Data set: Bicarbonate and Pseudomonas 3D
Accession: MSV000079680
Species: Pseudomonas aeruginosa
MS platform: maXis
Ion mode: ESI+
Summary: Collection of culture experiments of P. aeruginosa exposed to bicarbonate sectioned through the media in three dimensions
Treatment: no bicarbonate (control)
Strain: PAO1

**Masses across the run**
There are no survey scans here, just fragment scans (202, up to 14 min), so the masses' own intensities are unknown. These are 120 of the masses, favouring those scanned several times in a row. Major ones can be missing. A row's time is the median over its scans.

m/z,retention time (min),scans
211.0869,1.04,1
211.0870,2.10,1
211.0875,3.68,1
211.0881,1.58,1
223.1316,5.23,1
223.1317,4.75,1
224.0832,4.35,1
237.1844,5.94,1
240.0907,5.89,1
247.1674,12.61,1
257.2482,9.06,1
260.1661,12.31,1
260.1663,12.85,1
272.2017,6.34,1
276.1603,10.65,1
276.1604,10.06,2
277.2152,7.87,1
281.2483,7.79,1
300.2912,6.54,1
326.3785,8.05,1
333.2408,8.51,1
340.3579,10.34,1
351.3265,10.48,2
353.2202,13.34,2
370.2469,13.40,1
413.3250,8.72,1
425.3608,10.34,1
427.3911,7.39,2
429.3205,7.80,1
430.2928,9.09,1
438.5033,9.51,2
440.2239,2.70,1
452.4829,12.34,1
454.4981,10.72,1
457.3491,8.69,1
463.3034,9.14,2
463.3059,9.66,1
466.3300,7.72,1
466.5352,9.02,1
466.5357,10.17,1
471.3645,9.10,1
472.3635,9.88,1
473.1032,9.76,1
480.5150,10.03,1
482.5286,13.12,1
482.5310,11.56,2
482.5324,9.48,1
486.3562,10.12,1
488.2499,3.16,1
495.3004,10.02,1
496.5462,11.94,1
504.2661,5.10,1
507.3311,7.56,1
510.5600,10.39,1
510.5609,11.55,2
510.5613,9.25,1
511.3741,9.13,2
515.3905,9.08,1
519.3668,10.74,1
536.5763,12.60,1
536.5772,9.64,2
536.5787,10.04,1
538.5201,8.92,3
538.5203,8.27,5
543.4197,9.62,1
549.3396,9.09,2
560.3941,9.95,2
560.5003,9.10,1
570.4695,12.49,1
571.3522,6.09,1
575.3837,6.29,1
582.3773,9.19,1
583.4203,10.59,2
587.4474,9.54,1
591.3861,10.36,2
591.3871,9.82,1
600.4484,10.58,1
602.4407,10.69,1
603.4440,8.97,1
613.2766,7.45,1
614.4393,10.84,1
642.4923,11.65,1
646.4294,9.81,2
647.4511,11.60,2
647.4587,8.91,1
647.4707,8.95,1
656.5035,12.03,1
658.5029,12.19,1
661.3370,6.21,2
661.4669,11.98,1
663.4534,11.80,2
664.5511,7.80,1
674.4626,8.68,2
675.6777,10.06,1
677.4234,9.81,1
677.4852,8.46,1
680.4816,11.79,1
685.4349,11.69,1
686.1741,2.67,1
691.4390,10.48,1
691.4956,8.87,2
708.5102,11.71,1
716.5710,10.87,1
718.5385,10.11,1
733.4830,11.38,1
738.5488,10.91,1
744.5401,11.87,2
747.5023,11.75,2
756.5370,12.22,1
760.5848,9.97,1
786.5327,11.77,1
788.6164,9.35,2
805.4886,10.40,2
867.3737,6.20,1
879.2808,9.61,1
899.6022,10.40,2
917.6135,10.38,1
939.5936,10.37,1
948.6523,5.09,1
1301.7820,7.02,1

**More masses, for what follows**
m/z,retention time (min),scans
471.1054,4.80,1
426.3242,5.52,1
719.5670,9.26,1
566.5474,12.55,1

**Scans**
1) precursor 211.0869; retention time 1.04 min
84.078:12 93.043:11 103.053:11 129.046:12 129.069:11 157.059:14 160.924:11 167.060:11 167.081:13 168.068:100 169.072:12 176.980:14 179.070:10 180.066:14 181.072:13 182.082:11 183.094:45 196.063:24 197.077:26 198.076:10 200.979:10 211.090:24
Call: Likely formula C13H10N2O ([M+H]+, ion C13H11N2O+).

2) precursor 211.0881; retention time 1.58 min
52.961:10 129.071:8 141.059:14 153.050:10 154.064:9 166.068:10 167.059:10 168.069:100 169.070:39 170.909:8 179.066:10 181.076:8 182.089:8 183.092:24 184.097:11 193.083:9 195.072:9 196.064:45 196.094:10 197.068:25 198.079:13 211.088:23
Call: Likely formula C13H10N2O ([M+H]+, ion C13H11N2O+).
Possible structures (probability):
  0.17 Pyocyanin, C[n+]1c2ccccc2nc2c([O-])cccc21 as [M+H]+
  0.06 C[n+]1c2ccccc2nc2cc(O)ccc21 as [M]+
  0.04 1-Methoxyphenazine, COc1cccc2nc3ccccc3nc12 as [M+H]+
  0.73 something else
Peak assignments:
  211.088: C13H11N2O+ (precursor)
  198.079: C12H10N2O+•
  196.064: C12H8N2O+•
  183.092: C12H11N2+ (loss of CO)
  181.076: C12H9N2+ (loss of CH2O)
  168.069: C11H8N2+•
  167.059: C11H7N2+ (loss of C2H4O)

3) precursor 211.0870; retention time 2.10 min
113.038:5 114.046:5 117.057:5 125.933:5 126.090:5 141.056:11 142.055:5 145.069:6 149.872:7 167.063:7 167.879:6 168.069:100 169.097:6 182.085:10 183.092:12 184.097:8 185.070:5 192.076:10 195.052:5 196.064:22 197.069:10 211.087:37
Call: Likely formula C13H10N2O ([M+H]+, ion C13H11N2O+).
Possible structures (probability):
  0.25 Pyocyanin, C[n+]1c2ccccc2nc2c([O-])cccc21 as [M+H]+
  0.13 1-Methoxyphenazine, COc1cccc2nc3ccccc3nc12 as [M+H]+
  0.05 C[n+]1c2ccccc2nc2cc(O)ccc21 as [M]+
  0.57 something else
Peak assignments:
  211.087: C13H11N2O+ (precursor)
  185.070: C11H9N2O+ (loss of C2H2)
  183.092: C12H11N2+ (loss of CO)
  168.069: C11H8N2+•
  113.038: C9H5+ (loss of C4H6N2O)

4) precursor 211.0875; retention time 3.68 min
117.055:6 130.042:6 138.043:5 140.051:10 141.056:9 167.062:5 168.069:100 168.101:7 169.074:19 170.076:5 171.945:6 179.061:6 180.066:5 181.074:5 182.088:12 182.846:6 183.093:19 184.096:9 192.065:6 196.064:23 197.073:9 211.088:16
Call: Likely formula C13H10N2O ([M+H]+, ion C13H11N2O+).
Possible structures (probability):
  0.25 Pyocyanin, C[n+]1c2ccccc2nc2c([O-])cccc21 as [M+H]+
  0.10 1-Methoxyphenazine, COc1cccc2nc3ccccc3nc12 as [M+H]+
  0.07 C[n+]1c2ccccc2nc2cc(O)ccc21 as [M]+
  0.58 something else
Peak assignments:
  211.088: C13H11N2O+ (precursor)
  196.064: C12H8N2O+•
  181.074: C12H9N2+ (loss of CH2O)
  179.061: C12H7N2+ (loss of CH4O)
  168.069: C11H8N2+•

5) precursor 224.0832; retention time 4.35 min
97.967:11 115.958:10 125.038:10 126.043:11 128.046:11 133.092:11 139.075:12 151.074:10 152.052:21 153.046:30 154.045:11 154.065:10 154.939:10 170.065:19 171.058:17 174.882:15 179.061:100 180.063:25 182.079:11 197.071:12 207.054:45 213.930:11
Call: [M+H]+ of C13H9N3O; best candidate, uncertain: phenazine-1-carboxamide, NC(=O)c1cccc2nc3ccccc3nc12.
Possible structures for C13H9N3O [M+H]+ (probability):
  0.51 phenazine-1-carboxamide, NC(=O)c1cccc2nc3ccccc3nc12
  0.49 something else
Peak assignments:
  207.054: C13H7N2O+ (loss of NH3)
  197.071: C12H9N2O+ (loss of HCN)
  179.061: C12H7N2+ (loss of CH3NO)
  154.065: C11H8N+ (loss of C2H2N2O)

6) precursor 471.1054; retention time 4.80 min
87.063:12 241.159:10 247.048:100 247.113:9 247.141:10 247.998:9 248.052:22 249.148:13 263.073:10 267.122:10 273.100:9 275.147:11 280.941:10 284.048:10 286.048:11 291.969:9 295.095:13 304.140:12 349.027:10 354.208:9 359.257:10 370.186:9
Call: Tentatively phenazine-1-carboxylic acid, O=C(O)c1cccc2nc3ccccc3nc12 or a related isomer (C13H8N2O2, [2M+Na]+). This ion alone may not settle the call.

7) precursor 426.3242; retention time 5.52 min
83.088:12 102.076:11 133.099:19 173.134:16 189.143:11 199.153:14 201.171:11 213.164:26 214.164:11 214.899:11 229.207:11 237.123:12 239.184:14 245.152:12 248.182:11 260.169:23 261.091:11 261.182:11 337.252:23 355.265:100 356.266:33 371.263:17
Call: Tentatively cholic acid, CC(CCC(=O)O)C1CCC2C3C(O)CC4CC(O)CCC4(C)C3CC(O)C12C or a related isomer (C24H40O5, [M+NH4]+). Some main peaks are unassigned, so the spectrum may be mixed.

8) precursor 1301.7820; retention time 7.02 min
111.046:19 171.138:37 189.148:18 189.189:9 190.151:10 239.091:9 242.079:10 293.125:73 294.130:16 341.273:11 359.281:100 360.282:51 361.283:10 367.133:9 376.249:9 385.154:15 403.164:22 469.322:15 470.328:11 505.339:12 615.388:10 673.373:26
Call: Likely formula C64H116O26 ([M+H]+, ion C64H117O26+).
Peak assignments:
  505.339: C26H49O9+
  367.133: C25H19O3+
  360.282: C27H36+•
  359.281: C20H39O5+
  293.125: C12H21O8+
  239.091: C12H15O5+
  189.148: C10H21O3+
  171.138: C10H19O2+

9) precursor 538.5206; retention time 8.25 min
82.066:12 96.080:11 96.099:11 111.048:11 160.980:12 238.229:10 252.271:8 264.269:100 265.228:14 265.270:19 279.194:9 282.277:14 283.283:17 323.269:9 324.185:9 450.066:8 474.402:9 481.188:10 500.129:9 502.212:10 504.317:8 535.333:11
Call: Fragments are those of a ceramide. Mass fits Cer 18:1;O2/16:0, C34H67NO3, as [M+H]+. Double-bond positions are not determined.
Peak assignments:
  282.277: C18H36NO+
  264.269: C18H34N+
  96.080: C6H10N+
  82.066: C5H8N+

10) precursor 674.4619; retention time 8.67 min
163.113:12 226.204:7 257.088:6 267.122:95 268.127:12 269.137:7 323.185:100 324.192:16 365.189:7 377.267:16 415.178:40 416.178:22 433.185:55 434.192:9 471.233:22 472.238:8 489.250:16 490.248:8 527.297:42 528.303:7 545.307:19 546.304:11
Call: [M+NH4]+ of C39H60O8, probably CC(C)(C)c1cc(CCC(=O)OCC(CO)(CO)COC(=O)CCc2cc(C(C)(C)C)c(O)c(C(C)(C)C)c2)cc(C(C)(C)C)c1O.
Possible structures for C39H60O8 [M+NH4]+ (probability):
  0.75 CC(C)(C)c1cc(CCC(=O)OCC(CO)(CO)COC(=O)CCc2cc(C(C)(C)C)c(O)c(C(C)(C)C)c2)cc(C(C)(C)C)c1O
  0.25 something else
Peak assignments:
  546.304: C30H44NO8+ (loss of C9H20)
  545.307: C31H45O8+ (loss of C8H19N)
  489.250: C27H37O8+ (loss of C12H27N)
  433.185: C23H29O8+
  377.267: C23H37O4+
  365.189: C27H25O+
  324.192: C18H28O5+•
  323.185: C18H27O5+
  269.137: C14H21O5+
  267.122: C14H19O5+
  163.113: C11H15O+

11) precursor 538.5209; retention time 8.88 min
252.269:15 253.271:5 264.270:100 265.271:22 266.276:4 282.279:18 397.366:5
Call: Fragments are those of a ceramide. Mass fits Cer 18:1;O2/16:0, C34H67NO3, as [M+H]+. Double-bond positions are not determined.
Peak assignments:
  397.366: C25H49O3+ (loss of C9H19N)
  282.279: C18H36NO+
  264.270: C18H34N+
  252.269: C17H34N+

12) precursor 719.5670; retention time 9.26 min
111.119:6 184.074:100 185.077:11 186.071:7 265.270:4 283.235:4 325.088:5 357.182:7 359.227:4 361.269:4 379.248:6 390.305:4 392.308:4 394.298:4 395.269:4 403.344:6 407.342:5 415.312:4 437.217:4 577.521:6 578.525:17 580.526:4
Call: A weak lead: SM 34:1;O3, C39H79N2O7P, [M+H]+.
Peak assignments:
  580.526: C36H70NO4+ (loss of C3H10NO3P)
  578.525: C33H73NO4P+ (loss of C6H7NO3)
  407.342: C21H48N2O3P+
  359.227: C14H36N2O6P+
  184.074: C5H15NO4P+

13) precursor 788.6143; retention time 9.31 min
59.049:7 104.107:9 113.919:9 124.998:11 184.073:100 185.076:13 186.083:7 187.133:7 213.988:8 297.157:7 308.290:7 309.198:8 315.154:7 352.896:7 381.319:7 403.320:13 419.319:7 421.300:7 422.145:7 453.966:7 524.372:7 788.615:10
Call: phosphatidylcholine; PC 36:1; C44H86NO8P; [M+H]+.
Peak assignments:
  788.615: C44H87NO8P+ (precursor)
  524.372: C26H55NO7P+
  403.320: C26H43O3+
  315.154: C12H28O7P+
  213.988: C7H5NO5P+
  187.133: C10H19O3+
  184.073: C5H15NO4P+
  104.107: C5H14NO+
  59.049: C3H7O+

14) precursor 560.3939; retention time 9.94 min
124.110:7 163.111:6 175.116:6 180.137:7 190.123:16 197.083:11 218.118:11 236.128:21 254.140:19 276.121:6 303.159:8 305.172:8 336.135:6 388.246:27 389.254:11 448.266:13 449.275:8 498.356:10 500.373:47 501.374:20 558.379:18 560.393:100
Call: Likely formula C31H55NO6 ([M+Na]+, ion C31H55NNaO6+).
Peak assignments:
  560.393: C31H55NNaO6+ (precursor)
  449.275: C23H40NNaO6+•
  448.266: C23H39NNaO6+ (loss of C8H16)
  389.254: C21H36NNaO4+•
  388.246: C21H35NNaO4+ (loss of C10H20O2)
  303.159: C18H23O4+
  254.140: C13H20NO4+
  236.128: C13H18NO3+
  218.118: C13H16NO2+
  197.083: C13H11NO+•
  190.123: C12H16NO+
  163.111: C11H15O+
  124.110: C6H15NNa+

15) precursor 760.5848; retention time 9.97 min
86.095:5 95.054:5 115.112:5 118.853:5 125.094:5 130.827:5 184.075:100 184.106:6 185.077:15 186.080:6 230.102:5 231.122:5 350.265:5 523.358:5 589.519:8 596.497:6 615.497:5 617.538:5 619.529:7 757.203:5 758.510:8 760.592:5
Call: Probably PC 34:1, C42H82NO8P, as [M+H]+.
Peak assignments:
  760.592: C42H83NO8P+ (precursor)
  619.529: C39H71O5+
  615.497: C39H67O5+
  589.519: C38H69O4+
  231.122: C11H19O5+
  230.102: C10H16NO5+
  184.075: C12H10NO+
  115.112: C7H15O+
  86.095: C5H12N+

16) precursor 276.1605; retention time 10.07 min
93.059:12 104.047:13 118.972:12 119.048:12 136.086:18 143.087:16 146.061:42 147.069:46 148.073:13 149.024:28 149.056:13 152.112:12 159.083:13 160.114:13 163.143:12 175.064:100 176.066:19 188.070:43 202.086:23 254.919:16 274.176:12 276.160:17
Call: Likely formula C16H21NO3 ([M+H]+, ion C16H22NO3+).
Peak assignments:
  276.160: C16H22NO3+ (precursor)
  202.086: C12H12NO2+ (loss of C4H10O)
  188.070: C11H10NO2+ (loss of C5H12O)
  175.064: C10H9NO2+•
  149.024: C8H5O3+ (loss of C8H17N)
  147.069: C9H9NO+•
  146.061: C9H8NO+ (loss of C7H14O2)
  119.048: C8H7O+ (loss of C8H15NO2)

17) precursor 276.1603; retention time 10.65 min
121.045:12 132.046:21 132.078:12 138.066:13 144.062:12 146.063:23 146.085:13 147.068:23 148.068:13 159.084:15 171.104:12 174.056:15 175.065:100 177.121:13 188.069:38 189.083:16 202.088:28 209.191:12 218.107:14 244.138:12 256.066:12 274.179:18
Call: Likely formula C16H21NO3 ([M+H]+, ion C16H22NO3+). Some main peaks are unassigned, so the spectrum may be mixed.

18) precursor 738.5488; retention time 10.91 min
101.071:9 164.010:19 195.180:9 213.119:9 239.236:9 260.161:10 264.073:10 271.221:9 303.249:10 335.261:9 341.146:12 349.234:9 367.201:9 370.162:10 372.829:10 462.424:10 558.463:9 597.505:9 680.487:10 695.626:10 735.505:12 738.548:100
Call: Probably HexCer 34:1;O3, C40H77NO9, as [M+Na]+. This ion alone may not settle the call.
Peak assignments:
  738.548: C40H77NNaO9+ (precursor)
  462.424: C28H57NNaO2+
  335.261: C24H33N+•
  260.161: C14H23NNaO2+
  239.236: C16H31O+

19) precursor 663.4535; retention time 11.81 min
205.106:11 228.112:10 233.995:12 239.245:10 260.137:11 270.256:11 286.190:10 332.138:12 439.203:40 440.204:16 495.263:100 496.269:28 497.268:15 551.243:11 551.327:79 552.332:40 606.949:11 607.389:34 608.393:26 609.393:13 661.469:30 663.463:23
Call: Level 3: C42H63O4P | [M+H]+ | Tris(2,4-di-tert-butylphenyl)phosphate or isomer | CC(C)(C)c1ccc(OP(=O)(Oc2ccc(C(C)(C)C)cc2C(C)(C)C)Oc2ccc(C(C)(C)C)cc2C(C)(C)C)c(C(C)(C)C)c1.
Peak assignments:
  607.389: C38H56O4P+ (loss of C4H8)
  552.332: C34H49O4P+•
  551.327: C34H48O4P+ (loss of C8H16)
  495.263: C30H40O4P+ (loss of C12H24)
  439.203: C26H32O4P+

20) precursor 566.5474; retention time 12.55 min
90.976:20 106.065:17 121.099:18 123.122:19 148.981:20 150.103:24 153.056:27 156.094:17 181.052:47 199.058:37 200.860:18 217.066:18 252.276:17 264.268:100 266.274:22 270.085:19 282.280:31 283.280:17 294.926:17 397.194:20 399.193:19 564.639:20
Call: Fragments are those of a ceramide. Mass fits Cer 18:1;O2/18:0, C36H71NO3, as [M+H]+.
Peak assignments:
  282.280: C18H36NO+
  264.268: C18H34N+
  150.103: C10H14O+•
  106.065: C7H8N+

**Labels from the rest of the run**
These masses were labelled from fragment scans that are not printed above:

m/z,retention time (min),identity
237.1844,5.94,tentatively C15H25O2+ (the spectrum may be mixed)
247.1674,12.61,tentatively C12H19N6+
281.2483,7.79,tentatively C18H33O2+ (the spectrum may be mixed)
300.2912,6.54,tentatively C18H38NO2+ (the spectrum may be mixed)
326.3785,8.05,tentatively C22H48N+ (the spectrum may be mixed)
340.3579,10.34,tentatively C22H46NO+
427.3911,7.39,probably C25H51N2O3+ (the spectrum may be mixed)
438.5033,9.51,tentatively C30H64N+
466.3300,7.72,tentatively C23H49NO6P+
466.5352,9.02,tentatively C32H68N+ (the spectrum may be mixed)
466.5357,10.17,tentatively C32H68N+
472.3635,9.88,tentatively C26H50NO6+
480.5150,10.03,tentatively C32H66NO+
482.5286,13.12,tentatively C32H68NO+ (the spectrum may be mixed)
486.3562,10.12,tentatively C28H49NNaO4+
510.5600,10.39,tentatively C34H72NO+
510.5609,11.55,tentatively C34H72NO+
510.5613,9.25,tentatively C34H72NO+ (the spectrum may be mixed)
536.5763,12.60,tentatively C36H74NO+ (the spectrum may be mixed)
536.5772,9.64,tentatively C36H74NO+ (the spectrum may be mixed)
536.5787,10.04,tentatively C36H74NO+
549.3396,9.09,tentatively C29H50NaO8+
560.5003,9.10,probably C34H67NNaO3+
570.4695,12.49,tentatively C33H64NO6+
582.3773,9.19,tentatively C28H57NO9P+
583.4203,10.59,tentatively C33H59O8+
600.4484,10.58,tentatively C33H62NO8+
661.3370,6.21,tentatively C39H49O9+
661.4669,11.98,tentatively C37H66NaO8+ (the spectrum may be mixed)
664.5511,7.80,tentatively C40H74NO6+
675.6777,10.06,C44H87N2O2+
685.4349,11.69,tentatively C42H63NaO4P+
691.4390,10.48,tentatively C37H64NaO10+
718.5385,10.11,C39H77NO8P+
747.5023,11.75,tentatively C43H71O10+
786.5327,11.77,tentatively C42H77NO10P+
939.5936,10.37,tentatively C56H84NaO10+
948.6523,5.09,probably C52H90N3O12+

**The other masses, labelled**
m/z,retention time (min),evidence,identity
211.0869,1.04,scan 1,probably C13H10N2O [M+H]+
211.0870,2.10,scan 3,probably C13H10N2O [M+H]+
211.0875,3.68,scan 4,probably C13H10N2O [M+H]+
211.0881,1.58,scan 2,probably C13H10N2O [M+H]+
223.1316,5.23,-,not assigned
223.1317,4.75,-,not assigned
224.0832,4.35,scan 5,"tentatively phenazine-1-carboxamide, C13H9N3O [M+H]+"
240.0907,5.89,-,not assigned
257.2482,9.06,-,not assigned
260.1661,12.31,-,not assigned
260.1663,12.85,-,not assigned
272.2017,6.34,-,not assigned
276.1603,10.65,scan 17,probably C16H21NO3 [M+H]+ (the spectrum may be mixed)
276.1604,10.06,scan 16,probably C16H21NO3 [M+H]+
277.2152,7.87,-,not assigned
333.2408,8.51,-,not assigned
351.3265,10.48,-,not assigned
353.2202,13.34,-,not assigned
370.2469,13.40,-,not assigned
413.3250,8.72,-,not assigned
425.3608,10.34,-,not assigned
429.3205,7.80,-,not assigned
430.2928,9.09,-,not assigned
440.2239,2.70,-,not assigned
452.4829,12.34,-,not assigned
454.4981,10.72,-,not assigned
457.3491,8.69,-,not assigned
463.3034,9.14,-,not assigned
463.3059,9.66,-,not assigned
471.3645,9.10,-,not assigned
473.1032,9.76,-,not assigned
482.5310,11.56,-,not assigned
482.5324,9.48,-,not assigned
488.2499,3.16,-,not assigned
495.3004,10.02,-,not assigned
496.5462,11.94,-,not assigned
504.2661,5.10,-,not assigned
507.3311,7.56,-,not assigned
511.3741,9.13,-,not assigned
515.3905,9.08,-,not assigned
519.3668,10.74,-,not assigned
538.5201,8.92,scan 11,"Cer 18:1;O2/16:0, C34H67NO3 [M+H]+"
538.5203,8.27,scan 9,"Cer 18:1;O2/16:0, C34H67NO3 [M+H]+"
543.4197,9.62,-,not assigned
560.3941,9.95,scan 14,probably C31H55NO6 [M+Na]+
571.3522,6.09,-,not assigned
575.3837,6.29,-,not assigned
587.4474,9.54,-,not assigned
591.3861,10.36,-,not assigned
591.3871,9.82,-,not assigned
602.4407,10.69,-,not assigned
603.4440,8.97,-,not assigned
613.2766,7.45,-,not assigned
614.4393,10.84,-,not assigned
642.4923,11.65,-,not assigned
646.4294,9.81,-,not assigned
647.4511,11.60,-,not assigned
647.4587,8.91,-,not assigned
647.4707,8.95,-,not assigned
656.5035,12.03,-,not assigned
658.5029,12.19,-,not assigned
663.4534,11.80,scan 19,"tentatively Tris(2,4-di-tert-butylphenyl)phosphate or an isomer, C42H63O4P [M+H]+, usually a lab contaminant"
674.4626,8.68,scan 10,"likely CC(C)(C)c1cc(CCC(=O)OCC(CO)(CO)COC(=O)CCc2cc(C(C)(C)C)c(O)c(C(C)(C)C)c2)cc(C(C)(C)C)c1O, C39H60O8 [M+NH4]+, usually a lab contaminant"
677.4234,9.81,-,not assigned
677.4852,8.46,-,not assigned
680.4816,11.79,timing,"probably [M+NH4]+ of the molecule that gives 663.4534 (tentatively Tris(2,4-di-tert-butylphenyl)phosphate or an isomer), usually a lab contaminant"
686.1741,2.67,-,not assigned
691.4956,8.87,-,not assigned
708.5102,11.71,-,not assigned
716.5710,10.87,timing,probably [M+H]+ of the molecule that gives 738.5488 (likely HexCer 34:1;O3)
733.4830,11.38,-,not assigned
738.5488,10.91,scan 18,"likely HexCer 34:1;O3, C40H77NO9 [M+Na]+"
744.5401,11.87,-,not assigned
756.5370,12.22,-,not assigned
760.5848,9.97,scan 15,"likely PC 34:1, C42H82NO8P [M+H]+"
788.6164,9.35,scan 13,"PC 36:1, C44H86NO8P [M+H]+"
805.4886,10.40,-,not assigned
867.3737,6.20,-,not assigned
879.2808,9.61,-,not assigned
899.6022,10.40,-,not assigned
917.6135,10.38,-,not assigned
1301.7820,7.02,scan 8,probably C64H116O26 [M+H]+
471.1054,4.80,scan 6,"tentatively phenazine-1-carboxylic acid or an isomer, C13H8N2O2 [2M+Na]+"
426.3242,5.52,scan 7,"tentatively cholic acid or an isomer, C24H40O5 [M+NH4]+ (the spectrum may be mixed)"
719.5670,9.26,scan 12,"tentatively SM 34:1;O3, C39H79N2O7P [M+H]+"
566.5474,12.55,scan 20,"Cer 18:1;O2/18:0, C36H71NO3 [M+H]+"

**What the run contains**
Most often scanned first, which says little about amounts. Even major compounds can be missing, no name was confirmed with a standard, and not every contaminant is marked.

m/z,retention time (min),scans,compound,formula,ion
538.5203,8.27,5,Cer 18:1;O2/16:0,C34H67NO3,[M+H]+
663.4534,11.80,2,"tentatively Tris(2,4-di-tert-butylphenyl)phosphate or an isomer, usually a lab contaminant",C42H63O4P,[M+H]+
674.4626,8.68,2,"likely CC(C)(C)c1cc(CCC(=O)OCC(CO)(CO)COC(=O)CCc2cc(C(C)(C)C)c(O)c(C(C)(C)C)c2)cc(C(C)(C)C)c1O, usually a lab contaminant",C39H60O8,[M+NH4]+
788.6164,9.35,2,PC 36:1,C44H86NO8P,[M+H]+
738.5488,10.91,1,likely HexCer 34:1;O3,C40H77NO9,[M+Na]+
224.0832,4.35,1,tentatively phenazine-1-carboxamide,C13H9N3O,[M+H]+
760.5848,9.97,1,likely PC 34:1,C42H82NO8P,[M+H]+
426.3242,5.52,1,tentatively cholic acid or an isomer (the spectrum may be mixed),C24H40O5,[M+NH4]+
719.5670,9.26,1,tentatively SM 34:1;O3,C39H79N2O7P,[M+H]+
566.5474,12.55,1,Cer 18:1;O2/18:0,C36H71NO3,[M+H]+
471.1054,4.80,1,tentatively phenazine-1-carboxylic acid or an isomer,C13H8N2O2,[2M+Na]+